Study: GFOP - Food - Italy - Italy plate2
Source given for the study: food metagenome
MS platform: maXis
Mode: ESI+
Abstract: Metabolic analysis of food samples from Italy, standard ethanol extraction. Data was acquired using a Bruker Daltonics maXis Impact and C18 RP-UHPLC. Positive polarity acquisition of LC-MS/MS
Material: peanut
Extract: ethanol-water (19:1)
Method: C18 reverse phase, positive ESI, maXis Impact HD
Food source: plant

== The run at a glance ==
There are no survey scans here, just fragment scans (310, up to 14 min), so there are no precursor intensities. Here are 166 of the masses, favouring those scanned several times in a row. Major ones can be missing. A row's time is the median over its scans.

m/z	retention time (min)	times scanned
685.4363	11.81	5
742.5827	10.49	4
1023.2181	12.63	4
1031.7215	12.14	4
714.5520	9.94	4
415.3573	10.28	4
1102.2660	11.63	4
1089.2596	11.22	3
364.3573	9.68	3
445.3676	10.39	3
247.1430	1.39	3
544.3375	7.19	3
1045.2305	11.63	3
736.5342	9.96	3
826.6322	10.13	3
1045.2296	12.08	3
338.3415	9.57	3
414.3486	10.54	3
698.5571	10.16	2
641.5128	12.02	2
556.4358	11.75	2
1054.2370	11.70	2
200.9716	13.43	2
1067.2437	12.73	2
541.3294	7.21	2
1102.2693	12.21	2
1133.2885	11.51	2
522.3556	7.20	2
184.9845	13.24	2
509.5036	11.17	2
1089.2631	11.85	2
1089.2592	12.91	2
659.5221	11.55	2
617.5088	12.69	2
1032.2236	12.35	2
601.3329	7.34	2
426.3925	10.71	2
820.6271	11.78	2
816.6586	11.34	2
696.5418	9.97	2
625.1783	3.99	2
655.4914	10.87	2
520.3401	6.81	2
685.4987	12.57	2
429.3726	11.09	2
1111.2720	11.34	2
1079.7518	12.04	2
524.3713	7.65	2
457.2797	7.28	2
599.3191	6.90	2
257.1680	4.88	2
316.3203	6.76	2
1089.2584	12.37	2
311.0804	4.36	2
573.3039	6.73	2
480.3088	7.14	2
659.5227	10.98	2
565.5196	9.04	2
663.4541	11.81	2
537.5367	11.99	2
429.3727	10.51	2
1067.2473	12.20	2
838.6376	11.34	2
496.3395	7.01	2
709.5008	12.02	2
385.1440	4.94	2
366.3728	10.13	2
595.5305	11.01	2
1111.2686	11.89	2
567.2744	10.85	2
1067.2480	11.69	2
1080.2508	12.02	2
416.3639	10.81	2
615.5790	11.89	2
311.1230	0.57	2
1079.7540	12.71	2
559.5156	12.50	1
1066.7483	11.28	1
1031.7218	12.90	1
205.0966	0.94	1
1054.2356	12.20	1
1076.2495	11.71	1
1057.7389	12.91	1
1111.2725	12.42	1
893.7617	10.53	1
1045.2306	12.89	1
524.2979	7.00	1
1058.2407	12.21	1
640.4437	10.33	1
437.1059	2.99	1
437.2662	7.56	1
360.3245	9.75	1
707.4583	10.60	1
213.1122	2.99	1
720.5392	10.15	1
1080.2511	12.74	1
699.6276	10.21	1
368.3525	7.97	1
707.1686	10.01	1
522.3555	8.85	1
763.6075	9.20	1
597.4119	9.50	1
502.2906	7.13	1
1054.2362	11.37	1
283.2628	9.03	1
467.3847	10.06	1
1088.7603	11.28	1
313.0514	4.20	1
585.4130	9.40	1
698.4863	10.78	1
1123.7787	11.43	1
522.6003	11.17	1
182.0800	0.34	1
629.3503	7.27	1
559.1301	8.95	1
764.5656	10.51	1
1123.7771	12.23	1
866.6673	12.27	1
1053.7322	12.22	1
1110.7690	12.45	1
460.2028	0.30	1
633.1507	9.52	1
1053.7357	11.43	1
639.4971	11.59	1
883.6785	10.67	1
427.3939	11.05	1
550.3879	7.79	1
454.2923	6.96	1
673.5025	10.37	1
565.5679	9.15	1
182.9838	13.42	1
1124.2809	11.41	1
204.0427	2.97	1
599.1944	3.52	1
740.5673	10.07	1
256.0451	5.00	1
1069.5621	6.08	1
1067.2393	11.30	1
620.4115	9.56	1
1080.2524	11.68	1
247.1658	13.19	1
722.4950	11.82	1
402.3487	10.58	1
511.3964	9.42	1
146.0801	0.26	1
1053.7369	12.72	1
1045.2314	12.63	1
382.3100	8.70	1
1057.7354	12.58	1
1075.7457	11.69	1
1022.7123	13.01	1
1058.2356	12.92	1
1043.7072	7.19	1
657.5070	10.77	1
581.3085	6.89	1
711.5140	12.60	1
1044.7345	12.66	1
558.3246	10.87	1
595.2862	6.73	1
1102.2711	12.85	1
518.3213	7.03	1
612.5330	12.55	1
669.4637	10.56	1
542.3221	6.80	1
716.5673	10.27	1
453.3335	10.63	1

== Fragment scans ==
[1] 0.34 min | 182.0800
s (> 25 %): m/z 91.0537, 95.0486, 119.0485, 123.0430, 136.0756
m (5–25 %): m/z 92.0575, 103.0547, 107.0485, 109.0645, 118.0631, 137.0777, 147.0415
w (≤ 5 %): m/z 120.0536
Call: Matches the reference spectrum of Tyrosine. Formula C9H11NO3, ion [M+H]+, structure NC(Cc1ccc(O)cc1)C(=O)O. Alternative with the same formula: 3-Hydroxyphenylalanine (NC(Cc1cccc(O)c1)C(=O)O). Belongs to Organic acids and derivatives / Carboxylic acids and derivatives.
Peak assignments:
  m/z 91.0537 C7H7+ loss of C2H5NO3
  m/z 95.0486 C6H7O+ loss of C3H5NO2
  m/z 103.0547 C8H7+ loss of CH5NO3
  m/z 119.0485 C8H7O+ loss of CH5NO2
  m/z 123.0430 C7H7O2+ loss of C2H5NO
  m/z 136.0756 C8H10NO+ loss of CH2O2

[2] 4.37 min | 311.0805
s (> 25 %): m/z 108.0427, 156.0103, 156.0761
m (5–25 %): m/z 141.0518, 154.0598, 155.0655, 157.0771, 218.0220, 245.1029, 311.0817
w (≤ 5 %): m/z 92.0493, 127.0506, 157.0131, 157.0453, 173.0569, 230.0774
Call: Likely Sulfadimethoxine, COc1cc(NS(=O)(=O)c2ccc(N)cc2)nc(OC)n1 (C12H14N4O4S, [M+H]+). Confidence 0.79. Likely class: Benzene and substituted derivatives.
Possible structures for C12H14N4O4S [M+H]+ (probability):
  79% Sulfadimethoxine, COc1cc(NS(=O)(=O)c2ccc(N)cc2)nc(OC)n1
  9% sulphamoprine, COc1cc(OC)nc(NS(=O)(=O)c2ccc(N)cc2)n1
  5% Sulfadoxine, COc1ncnc(NS(=O)(=O)c2ccc(N)cc2)c1OC
  7% not listed
Peak assignments:
  m/z 154.0598 C6H8N3O2+ loss of C6H7NO2S
  m/z 156.0103 C6H6NO2S+ loss of C6H9N3O2
  m/z 156.0761 C6H10N3O2+ loss of C6H5NO2S
  m/z 218.0220 C6H8N3O4S+ loss of C6H7N
  m/z 245.1029 C12H13N4O2+ loss of H2O2S
  m/z 311.0817 precursor

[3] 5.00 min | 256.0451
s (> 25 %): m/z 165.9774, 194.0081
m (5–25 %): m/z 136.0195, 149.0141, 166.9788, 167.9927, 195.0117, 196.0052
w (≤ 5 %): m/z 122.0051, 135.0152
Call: Likely 2-[2-(1,3-benzothiazol-2-ylsulfanyl)ethoxy]ethanol, OCCOCCSc1nc2ccccc2s1 (C11H13NO2S2, [M+H]+). Confidence 0.78. Likely class: Benzothiazoles.
Possible structures for C11H13NO2S2 [M+H]+ (probability):
  78% 2-[2-(1,3-benzothiazol-2-ylsulfanyl)ethoxy]ethanol, OCCOCCSc1nc2ccccc2s1
  22% not listed
Peak assignments:
  m/z 165.9774 C7H4NS2+ loss of C4H10O2
  m/z 167.9927 C7H6NS2+ loss of C4H8O2
  m/z 194.0081 C9H8NS2+ loss of C2H6O2

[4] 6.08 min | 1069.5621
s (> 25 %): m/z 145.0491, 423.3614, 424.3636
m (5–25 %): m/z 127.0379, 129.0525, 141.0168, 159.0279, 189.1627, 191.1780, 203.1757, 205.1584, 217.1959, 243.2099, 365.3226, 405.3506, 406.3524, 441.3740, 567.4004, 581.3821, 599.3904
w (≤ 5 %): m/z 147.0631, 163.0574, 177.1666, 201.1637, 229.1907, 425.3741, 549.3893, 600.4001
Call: Likely Soyasaponin bg, CC1=C(O)C(=O)CC(OC2CC(C)(C)CC3C4=CCC5C6(C)CCC(OC7OC(C(=O)O)C(O)C(O)C7OC7OC(CO)C(O)C(O)C7OC7OC(C)C(O)C(O)C7O)C(C)(CO)C6CCC5(C)C4(C)CCC23C)O1 or a close isomer (C54H84O21, [M+H]+). Confidence 0.71.
Peak assignments:
  m/z 127.0379 C6H7O3+
  m/z 141.0168 C6H5O4+
  m/z 145.0491 C6H9O4+
  m/z 159.0279 C6H7O5+
  m/z 189.1627 C14H21+
  m/z 191.1780 C14H23+
  m/z 205.1584 C14H21O+
  m/z 243.2099 C18H27+
  m/z 405.3506 C30H45+
  m/z 423.3614 C30H47O+
  m/z 425.3741 C30H49O+
  m/z 599.3904 C36H55O7+

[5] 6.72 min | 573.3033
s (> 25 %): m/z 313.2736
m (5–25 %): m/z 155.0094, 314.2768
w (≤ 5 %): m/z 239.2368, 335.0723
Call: Probably LPI 16:0, C25H49O12P, as [M+H]+. Confidence 0.90.
Peak assignments:
  m/z 155.0094 C3H8O5P+
  m/z 313.2736 C19H37O3+

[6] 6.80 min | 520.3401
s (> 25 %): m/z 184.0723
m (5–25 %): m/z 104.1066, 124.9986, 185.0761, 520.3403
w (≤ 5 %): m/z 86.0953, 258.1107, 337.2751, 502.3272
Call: lysophosphatidylcholine; LPC 18:2; C26H50NO7P; [M+H]+. Double-bond position and branching are not determined.
Peak assignments:
  m/z 86.0953 C5H12N+
  m/z 104.1066 C5H14NO+
  m/z 124.9986 C2H6O4P+
  m/z 184.0723 C5H15NO4P+
  m/z 502.3272 C26H49NO6P+ loss of H2O
  m/z 520.3403 precursor

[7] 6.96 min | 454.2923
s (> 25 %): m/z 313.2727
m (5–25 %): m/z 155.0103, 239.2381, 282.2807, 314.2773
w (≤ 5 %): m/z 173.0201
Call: Lipid: LPE 16:0 (C21H44NO7P, [M+H]+). Branching and the place of the chain on the backbone are not determined.
Peak assignments:
  m/z 155.0103 C3H8O5P+
  m/z 313.2727 C19H37O3+ loss of C2H8NO4P

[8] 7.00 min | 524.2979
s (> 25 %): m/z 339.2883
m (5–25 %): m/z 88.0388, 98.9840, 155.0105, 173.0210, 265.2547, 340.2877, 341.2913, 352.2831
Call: [M+H]+ of C24H46NO9P. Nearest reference: LPS 18:1; the fit is partial. The chain is known only by its carbons and double bonds. Class: lysophosphatidylserine.
Peak assignments:
  m/z 88.0388 C3H6NO2+
  m/z 98.9840 H4O4P+
  m/z 155.0105 C3H8O5P+
  m/z 173.0210 C3H10O6P+
  m/z 339.2883 C21H39O3+ loss of C3H8NO6P
  m/z 352.2831 C21H38NO3+ loss of C3H9O6P

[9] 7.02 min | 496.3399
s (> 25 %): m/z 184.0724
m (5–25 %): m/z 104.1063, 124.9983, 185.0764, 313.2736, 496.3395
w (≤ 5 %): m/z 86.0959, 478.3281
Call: Level 3: LPC 16:0 | C24H50NO7P | [M+H]+.
Peak assignments:
  m/z 104.1063 C5H14NO+
  m/z 124.9983 C2H6O4P+
  m/z 184.0724 C5H15NO4P+
  m/z 313.2736 C19H37O3+ loss of C5H14NO4P
  m/z 478.3281 C24H49NO6P+ loss of H2O
  m/z 496.3395 precursor

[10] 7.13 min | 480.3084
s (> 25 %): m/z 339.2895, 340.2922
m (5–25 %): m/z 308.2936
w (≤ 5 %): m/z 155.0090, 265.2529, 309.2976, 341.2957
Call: Fragments are those of a lysophosphatidylethanolamine. Mass fits LPE 18:1, C23H46NO7P, as [M+H]+.
Peak assignments:
  m/z 308.2936 C20H38NO+ loss of C3H9O6P
  m/z 339.2895 C21H39O3+ loss of C2H8NO4P

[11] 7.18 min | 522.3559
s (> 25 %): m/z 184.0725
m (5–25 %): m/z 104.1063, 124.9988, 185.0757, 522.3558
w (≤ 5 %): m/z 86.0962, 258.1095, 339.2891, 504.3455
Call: Level 3: LPC 18:1 | C26H52NO7P | [M+H]+.
Peak assignments:
  m/z 104.1063 C5H14NO+
  m/z 124.9988 C2H6O4P+
  m/z 184.0725 C5H15NO4P+
  m/z 339.2891 C21H39O3+ loss of C5H14NO4P
  m/z 522.3558 precursor

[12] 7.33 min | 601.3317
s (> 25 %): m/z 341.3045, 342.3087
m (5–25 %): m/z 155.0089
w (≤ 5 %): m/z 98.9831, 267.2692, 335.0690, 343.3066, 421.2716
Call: Probably LPI 18:0, C27H53O12P, as [M+H]+. Confidence 0.78.
Peak assignments:
  m/z 155.0089 C3H8O5P+
  m/z 341.3045 C21H41O3+

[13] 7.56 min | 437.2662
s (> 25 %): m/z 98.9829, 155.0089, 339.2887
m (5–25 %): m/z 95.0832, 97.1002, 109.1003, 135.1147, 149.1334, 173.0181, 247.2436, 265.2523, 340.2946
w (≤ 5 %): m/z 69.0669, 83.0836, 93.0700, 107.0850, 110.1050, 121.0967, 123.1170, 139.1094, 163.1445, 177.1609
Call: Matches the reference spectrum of LPA 18:1: C21H41O7P, ion [M+H]+. The chain is known only by its carbons and double bonds. Compound class: lysophosphatidic acid.
Peak assignments:
  m/z 93.0700 C7H9+
  m/z 97.1002 C7H13+
  m/z 98.9829 H4O4P+
  m/z 107.0850 C8H11+
  m/z 109.1003 C8H13+
  m/z 123.1170 C9H15+
  m/z 155.0089 C3H8O5P+
  m/z 265.2523 C18H33O+ loss of C3H9O6P
  m/z 339.2887 C21H39O3+ loss of H3PO4

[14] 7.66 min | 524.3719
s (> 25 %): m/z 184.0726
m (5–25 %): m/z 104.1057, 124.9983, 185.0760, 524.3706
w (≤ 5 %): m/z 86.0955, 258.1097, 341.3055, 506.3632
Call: Lipid: LPC 18:0 (C26H54NO7P, [M+H]+). The spectrum gives chain length, not branching or attachment site.
Peak assignments:
  m/z 104.1057 C5H14NO+
  m/z 124.9983 C2H6O4P+
  m/z 184.0726 C5H15NO4P+
  m/z 524.3706 precursor

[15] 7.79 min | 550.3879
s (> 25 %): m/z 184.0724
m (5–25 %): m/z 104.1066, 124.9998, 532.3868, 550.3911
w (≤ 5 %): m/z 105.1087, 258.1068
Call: Level 3: LPC 20:1 | C28H56NO7P | [M+H]+.
Peak assignments:
  m/z 104.1066 C5H14NO+
  m/z 124.9998 C2H6O4P+
  m/z 184.0724 C5H15NO4P+
  m/z 258.1068 C8H21NO6P+

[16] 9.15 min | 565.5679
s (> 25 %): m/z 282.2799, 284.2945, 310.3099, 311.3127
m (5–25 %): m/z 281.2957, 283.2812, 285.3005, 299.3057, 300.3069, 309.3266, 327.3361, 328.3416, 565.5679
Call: Likely N-[2-(hexadecanoylamino)ethyl]octadecanamide, CCCCCCCCCCCCCCCCCC(=O)NCCNC(=O)CCCCCCCCCCCCCCC or a close isomer (C36H72N2O2, [M+H]+). Confidence 0.73. Likely class: Fatty Acyls.
Peak assignments:
  m/z 284.2945 C18H38NO+
  m/z 299.3057 C18H39N2O+
  m/z 309.3266 C20H41N2+
  m/z 310.3099 C20H40NO+
  m/z 327.3361 C20H43N2O+
  m/z 565.5679 precursor

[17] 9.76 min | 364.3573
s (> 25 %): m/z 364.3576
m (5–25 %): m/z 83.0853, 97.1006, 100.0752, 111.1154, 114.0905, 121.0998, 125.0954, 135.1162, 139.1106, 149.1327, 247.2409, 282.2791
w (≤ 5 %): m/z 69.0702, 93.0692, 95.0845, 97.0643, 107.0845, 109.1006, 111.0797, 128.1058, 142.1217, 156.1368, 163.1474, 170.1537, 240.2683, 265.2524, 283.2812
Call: Tentatively the lipid FA 18:1 amide of cyclohexylamine (C24H45NO, [M+H]+). Confidence 0.55.
Peak assignments:
  m/z 69.0702 C5H9+
  m/z 83.0853 C6H11+
  m/z 93.0692 C7H9+
  m/z 95.0845 C7H11+
  m/z 97.0643 C6H9O+
  m/z 97.1006 C7H13+
  m/z 100.0752 C5H10NO+
  m/z 107.0845 C8H11+
  m/z 109.1006 C8H13+
  m/z 111.0797 C7H11O+
  m/z 111.1154 C8H15+
  m/z 114.0905 C6H12NO+
  m/z 121.0998 C9H13+
  m/z 125.0954 C8H13O+
  m/z 128.1058 C7H14NO+
  m/z 135.1162 C10H15+
  m/z 139.1106 C9H15O+
  m/z 142.1217 C8H16NO+
  m/z 156.1368 C9H18NO+
  m/z 163.1474 C12H19+
  m/z 170.1537 C10H20NO+ loss of C14H26
  m/z 240.2683 C16H34N+ loss of C8H12O
  m/z 247.2409 C18H31+ loss of C6H15NO
  m/z 265.2524 C18H33O+ loss of C6H13N
  m/z 282.2791 C18H36NO+ loss of C6H10
  m/z 364.3576 precursor

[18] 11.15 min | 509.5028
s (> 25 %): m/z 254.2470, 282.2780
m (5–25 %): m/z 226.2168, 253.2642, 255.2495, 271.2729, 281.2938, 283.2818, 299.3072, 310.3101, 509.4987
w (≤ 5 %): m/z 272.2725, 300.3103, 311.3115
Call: [M+H]+ of C32H64N2O2; a weak lead is N-[2-(tetradecanoylamino)ethyl]hexadecanamide, CCCCCCCCCCCCCCCC(=O)NCCNC(=O)CCCCCCCCCCCCC or something close to it. Confidence 0.50. Likely class: Fatty Acyls.
Peak assignments:
  m/z 254.2470 C16H32NO+
  m/z 271.2729 C16H35N2O+
  m/z 281.2938 C18H37N2+
  m/z 282.2780 C18H36NO+
  m/z 310.3101 C20H40NO+ loss of C12H25NO
  m/z 509.4987 precursor

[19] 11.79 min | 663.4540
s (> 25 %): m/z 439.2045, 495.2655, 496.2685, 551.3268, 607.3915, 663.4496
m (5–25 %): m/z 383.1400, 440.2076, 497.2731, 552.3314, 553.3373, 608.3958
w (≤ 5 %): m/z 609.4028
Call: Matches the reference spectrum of Tris(2,4-di-tert-butylphenyl)phosphate. Formula C42H63O4P, ion [M+H]+, structure CC(C)(C)c1ccc(OP(=O)(Oc2ccc(C(C)(C)C)cc2C(C)(C)C)Oc2ccc(C(C)(C)C)cc2C(C)(C)C)c(C(C)(C)C)c1. (Organic acids and derivatives / Organic phosphoric acids and derivatives).
Peak assignments:
  m/z 383.1400 C22H24O4P+
  m/z 495.2655 C30H40O4P+ loss of C12H24
  m/z 551.3268 C34H48O4P+ loss of C8H16
  m/z 607.3915 C38H56O4P+ loss of C4H8
  m/z 609.4028 C38H58O4P+ loss of C4H6
  m/z 663.4496 precursor

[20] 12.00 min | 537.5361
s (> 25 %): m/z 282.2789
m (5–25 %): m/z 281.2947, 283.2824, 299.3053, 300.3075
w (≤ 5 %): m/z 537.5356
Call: [M+H]+ of C34H68N2O2; a weak lead is N-[2-(hexadecanoylamino)ethyl]hexadecanamide, CCCCCCCCCCCCCCCC(=O)NCCNC(=O)CCCCCCCCCCCCCCC or something close to it. Confidence 0.68. Likely class: Fatty Acyls.
Peak assignments:
  m/z 281.2947 C18H37N2+
  m/z 282.2789 C18H36NO+
  m/z 299.3053 C18H39N2O+
  m/z 537.5356 precursor

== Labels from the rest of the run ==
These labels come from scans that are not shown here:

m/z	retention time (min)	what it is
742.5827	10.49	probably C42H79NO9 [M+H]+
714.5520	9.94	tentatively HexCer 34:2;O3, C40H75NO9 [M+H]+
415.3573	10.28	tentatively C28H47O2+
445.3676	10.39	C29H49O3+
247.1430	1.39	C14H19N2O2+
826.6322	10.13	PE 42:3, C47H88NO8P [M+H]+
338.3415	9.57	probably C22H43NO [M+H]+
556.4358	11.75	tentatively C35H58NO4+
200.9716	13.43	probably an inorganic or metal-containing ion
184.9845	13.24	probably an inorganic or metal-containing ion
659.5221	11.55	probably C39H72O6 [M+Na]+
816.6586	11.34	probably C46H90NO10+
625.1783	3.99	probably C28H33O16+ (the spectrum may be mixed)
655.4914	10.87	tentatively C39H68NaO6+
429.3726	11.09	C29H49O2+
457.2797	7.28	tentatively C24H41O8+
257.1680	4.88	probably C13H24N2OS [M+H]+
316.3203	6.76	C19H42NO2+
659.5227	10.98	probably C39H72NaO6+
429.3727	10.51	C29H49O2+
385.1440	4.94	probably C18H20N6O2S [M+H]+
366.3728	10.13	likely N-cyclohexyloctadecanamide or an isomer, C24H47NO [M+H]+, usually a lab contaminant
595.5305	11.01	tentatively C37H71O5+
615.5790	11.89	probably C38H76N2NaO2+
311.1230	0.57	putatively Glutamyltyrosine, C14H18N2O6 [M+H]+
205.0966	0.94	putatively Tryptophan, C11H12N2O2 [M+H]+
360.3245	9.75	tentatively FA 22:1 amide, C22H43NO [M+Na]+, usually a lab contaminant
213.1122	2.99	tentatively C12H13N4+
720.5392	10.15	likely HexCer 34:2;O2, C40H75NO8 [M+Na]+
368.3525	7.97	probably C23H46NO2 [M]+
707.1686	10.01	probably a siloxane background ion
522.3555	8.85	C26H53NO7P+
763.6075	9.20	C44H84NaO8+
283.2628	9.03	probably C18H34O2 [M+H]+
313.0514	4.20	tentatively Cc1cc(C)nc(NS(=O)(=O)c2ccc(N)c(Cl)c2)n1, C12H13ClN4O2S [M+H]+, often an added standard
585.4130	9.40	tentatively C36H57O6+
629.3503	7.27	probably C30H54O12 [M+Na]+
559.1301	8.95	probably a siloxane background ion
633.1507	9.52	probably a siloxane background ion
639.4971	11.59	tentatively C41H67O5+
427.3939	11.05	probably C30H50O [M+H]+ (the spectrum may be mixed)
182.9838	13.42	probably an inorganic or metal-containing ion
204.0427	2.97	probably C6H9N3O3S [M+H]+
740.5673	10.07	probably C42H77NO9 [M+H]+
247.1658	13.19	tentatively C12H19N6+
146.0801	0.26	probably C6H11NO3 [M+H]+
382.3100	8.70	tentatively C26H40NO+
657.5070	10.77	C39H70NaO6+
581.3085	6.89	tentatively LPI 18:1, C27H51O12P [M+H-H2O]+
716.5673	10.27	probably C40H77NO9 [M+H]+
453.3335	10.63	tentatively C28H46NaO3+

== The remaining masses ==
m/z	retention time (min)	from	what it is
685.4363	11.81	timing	probably [M+Na]+ of the molecule that gives 663.4541 (putatively Tris(2,4-di-tert-butylphenyl)phosphate), usually a lab contaminant
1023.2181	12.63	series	likely a PEG-type polymer or detergent, one of a series 44.026 Da apart in neutral mass
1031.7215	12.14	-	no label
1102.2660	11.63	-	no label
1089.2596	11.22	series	likely a PEG-type polymer or detergent, one of a series 44.026 Da apart in neutral mass
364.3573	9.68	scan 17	tentatively FA 18:1 amide of cyclohexylamine, C24H45NO [M+H]+, usually a lab contaminant
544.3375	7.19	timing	probably [M+Na]+ of the molecule that gives 522.3556 (LPC 18:1)
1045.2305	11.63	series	likely a PEG-type polymer or detergent, one of a series 44.026 Da apart in neutral mass
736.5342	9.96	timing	probably [M+Na]+ of the molecule that gives 714.5520 (tentatively HexCer 34:2;O3)
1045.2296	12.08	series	likely a PEG-type polymer or detergent, one of a series 44.026 Da apart in neutral mass
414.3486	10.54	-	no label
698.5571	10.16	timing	probably [M+H]+ of the molecule that gives 720.5392 (likely HexCer 34:2;O2)
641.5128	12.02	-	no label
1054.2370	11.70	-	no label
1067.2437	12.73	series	likely a PEG-type polymer or detergent, one of a series 44.026 Da apart in neutral mass
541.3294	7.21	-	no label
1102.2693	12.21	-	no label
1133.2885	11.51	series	likely a PEG-type polymer or detergent, one of a series 44.026 Da apart in neutral mass
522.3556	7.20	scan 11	LPC 18:1, C26H52NO7P [M+H]+
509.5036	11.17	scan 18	tentatively N-[2-(tetradecanoylamino)ethyl]hexadecanamide or an isomer, C32H64N2O2 [M+H]+, usually a lab contaminant
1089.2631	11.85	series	likely a PEG-type polymer or detergent, one of a series 44.026 Da apart in neutral mass
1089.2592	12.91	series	likely a PEG-type polymer or detergent, one of a series 44.026 Da apart in neutral mass
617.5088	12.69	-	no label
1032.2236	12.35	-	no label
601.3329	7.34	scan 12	likely LPI 18:0, C27H53O12P [M+H]+
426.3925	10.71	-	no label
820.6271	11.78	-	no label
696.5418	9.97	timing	probably [M+H-H2O]+ of the molecule that gives 714.5520 (tentatively HexCer 34:2;O3)
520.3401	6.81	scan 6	LPC 18:2, C26H50NO7P [M+H]+
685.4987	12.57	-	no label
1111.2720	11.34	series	likely a PEG-type polymer or detergent, one of a series 44.026 Da apart in neutral mass
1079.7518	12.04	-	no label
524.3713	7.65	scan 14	LPC 18:0, C26H54NO7P [M+H]+
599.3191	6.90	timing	probably [M+H]+ of the molecule that gives 581.3085 (tentatively LPI 18:1)
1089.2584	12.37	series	likely a PEG-type polymer or detergent, one of a series 44.026 Da apart in neutral mass
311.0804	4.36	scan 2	likely Sulfadimethoxine, C12H14N4O4S [M+H]+, often an added standard
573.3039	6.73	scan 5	likely LPI 16:0, C25H49O12P [M+H]+
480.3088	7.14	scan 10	LPE 18:1, C23H46NO7P [M+H]+
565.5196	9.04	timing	probably [2M+H]+ of the molecule that gives 283.2628 (C18H34O2)
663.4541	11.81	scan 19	putatively Tris(2,4-di-tert-butylphenyl)phosphate, C42H63O4P [M+H]+, usually a lab contaminant
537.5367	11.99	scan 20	tentatively N-[2-(hexadecanoylamino)ethyl]hexadecanamide or an isomer, C34H68N2O2 [M+H]+, usually a lab contaminant
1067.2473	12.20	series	likely a PEG-type polymer or detergent, one of a series 44.026 Da apart in neutral mass
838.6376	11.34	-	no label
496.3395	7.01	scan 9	LPC 16:0, C24H50NO7P [M+H]+
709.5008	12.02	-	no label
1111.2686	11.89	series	likely a PEG-type polymer or detergent, one of a series 44.026 Da apart in neutral mass
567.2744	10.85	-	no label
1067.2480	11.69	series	likely a PEG-type polymer or detergent, one of a series 44.026 Da apart in neutral mass
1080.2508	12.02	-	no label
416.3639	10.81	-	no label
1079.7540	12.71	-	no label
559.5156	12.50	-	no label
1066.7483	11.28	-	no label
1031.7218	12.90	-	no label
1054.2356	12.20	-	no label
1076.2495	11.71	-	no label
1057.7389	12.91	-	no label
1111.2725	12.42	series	likely a PEG-type polymer or detergent, one of a series 44.026 Da apart in neutral mass
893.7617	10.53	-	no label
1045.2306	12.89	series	likely a PEG-type polymer or detergent, one of a series 44.026 Da apart in neutral mass
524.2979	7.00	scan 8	tentatively LPS 18:1 or an isomer, C24H46NO9P [M+H]+
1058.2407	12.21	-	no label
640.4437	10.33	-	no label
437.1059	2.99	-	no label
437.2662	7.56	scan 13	putatively LPA 18:1, C21H41O7P [M+H]+
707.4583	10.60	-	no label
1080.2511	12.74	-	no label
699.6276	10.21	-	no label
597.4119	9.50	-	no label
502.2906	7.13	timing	probably [M+Na]+ of the molecule that gives 480.3088 (LPE 18:1)
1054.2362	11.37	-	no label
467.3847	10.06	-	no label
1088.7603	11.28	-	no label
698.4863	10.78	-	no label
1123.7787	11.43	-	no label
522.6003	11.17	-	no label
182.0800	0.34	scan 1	putatively Tyrosine or an isomer, C9H11NO3 [M+H]+
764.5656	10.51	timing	probably [M+Na]+ of the molecule that gives 742.5827 (C42H79NO9)
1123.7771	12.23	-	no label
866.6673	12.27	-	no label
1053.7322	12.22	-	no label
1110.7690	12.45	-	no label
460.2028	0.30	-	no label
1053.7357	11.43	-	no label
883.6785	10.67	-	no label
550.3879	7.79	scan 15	LPC 20:1, C28H56NO7P [M+H]+
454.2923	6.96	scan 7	LPE 16:0, C21H44NO7P [M+H]+
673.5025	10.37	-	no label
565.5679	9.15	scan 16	likely N-[2-(hexadecanoylamino)ethyl]octadecanamide or an isomer, C36H72N2O2 [M+H]+, usually a lab contaminant
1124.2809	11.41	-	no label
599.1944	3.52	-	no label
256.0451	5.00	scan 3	likely 2-[2-(1,3-benzothiazol-2-ylsulfanyl)ethoxy]ethanol, C11H13NO2S2 [M+H]+, usually a lab contaminant
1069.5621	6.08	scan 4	likely Soyasaponin bg or an isomer, C54H84O21 [M+H]+
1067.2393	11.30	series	likely a PEG-type polymer or detergent, one of a series 44.026 Da apart in neutral mass
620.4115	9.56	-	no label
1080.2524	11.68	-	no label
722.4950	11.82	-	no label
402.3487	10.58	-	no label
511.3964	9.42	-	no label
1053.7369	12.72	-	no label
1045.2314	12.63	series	likely a PEG-type polymer or detergent, one of a series 44.026 Da apart in neutral mass
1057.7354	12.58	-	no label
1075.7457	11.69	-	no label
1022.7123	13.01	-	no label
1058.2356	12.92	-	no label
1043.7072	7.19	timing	probably [2M+H]+ of the molecule that gives 522.3556 (LPC 18:1)
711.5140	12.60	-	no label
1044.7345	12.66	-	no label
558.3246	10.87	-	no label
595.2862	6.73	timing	probably [M+Na]+ of the molecule that gives 573.3039 (likely LPI 16:0)
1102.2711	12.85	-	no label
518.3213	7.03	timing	probably [M+Na]+ of the molecule that gives 496.3395 (LPC 16:0)
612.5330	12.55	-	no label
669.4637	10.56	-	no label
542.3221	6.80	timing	probably [M+Na]+ of the molecule that gives 520.3401 (LPC 18:2)

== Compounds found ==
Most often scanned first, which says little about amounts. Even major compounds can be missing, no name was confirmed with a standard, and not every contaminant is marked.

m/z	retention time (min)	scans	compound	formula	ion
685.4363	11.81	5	putatively Tris(2,4-di-tert-butylphenyl)phosphate, usually a lab contaminant	C42H63O4P	probably [M+Na]+
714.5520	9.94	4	tentatively HexCer 34:2;O3	C40H75NO9	[M+H]+
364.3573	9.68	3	tentatively FA 18:1 amide of cyclohexylamine, usually a lab contaminant	C24H45NO	[M+H]+
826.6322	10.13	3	PE 42:3	C47H88NO8P	[M+H]+
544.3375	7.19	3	LPC 18:1	C26H52NO7P	probably [M+Na]+
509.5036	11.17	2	tentatively N-[2-(tetradecanoylamino)ethyl]hexadecanamide or an isomer, usually a lab contaminant	C32H64N2O2	[M+H]+
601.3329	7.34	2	likely LPI 18:0	C27H53O12P	[M+H]+
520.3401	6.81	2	LPC 18:2	C26H50NO7P	[M+H]+
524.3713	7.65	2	LPC 18:0	C26H54NO7P	[M+H]+
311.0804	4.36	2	likely Sulfadimethoxine, often an added standard	C12H14N4O4S	[M+H]+
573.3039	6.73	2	likely LPI 16:0	C25H49O12P	[M+H]+
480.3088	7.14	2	LPE 18:1	C23H46NO7P	[M+H]+
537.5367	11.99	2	tentatively N-[2-(hexadecanoylamino)ethyl]hexadecanamide or an isomer, usually a lab contaminant	C34H68N2O2	[M+H]+
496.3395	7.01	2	LPC 16:0	C24H50NO7P	[M+H]+
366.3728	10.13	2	likely N-cyclohexyloctadecanamide or an isomer, usually a lab contaminant	C24H47NO	[M+H]+
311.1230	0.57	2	putatively Glutamyltyrosine	C14H18N2O6	[M+H]+
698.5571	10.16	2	likely HexCer 34:2;O2	C40H75NO8	probably [M+H]+
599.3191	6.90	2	tentatively LPI 18:1	C27H51O12P	probably [M+H]+
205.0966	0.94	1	putatively Tryptophan	C11H12N2O2	[M+H]+
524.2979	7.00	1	tentatively LPS 18:1 or an isomer	C24H46NO9P	[M+H]+
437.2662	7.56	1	putatively LPA 18:1	C21H41O7P	[M+H]+
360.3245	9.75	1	tentatively FA 22:1 amide, usually a lab contaminant	C22H43NO	[M+Na]+
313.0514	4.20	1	tentatively Cc1cc(C)nc(NS(=O)(=O)c2ccc(N)c(Cl)c2)n1, often an added standard	C12H13ClN4O2S	[M+H]+
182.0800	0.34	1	putatively Tyrosine or an isomer	C9H11NO3	[M+H]+
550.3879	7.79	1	LPC 20:1	C28H56NO7P	[M+H]+
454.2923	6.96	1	LPE 16:0	C21H44NO7P	[M+H]+
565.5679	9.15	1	likely N-[2-(hexadecanoylamino)ethyl]octadecanamide or an isomer, usually a lab contaminant	C36H72N2O2	[M+H]+
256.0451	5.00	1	likely 2-[2-(1,3-benzothiazol-2-ylsulfanyl)ethoxy]ethanol, usually a lab contaminant	C11H13NO2S2	[M+H]+
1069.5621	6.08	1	likely Soyasaponin bg or an isomer	C54H84O21	[M+H]+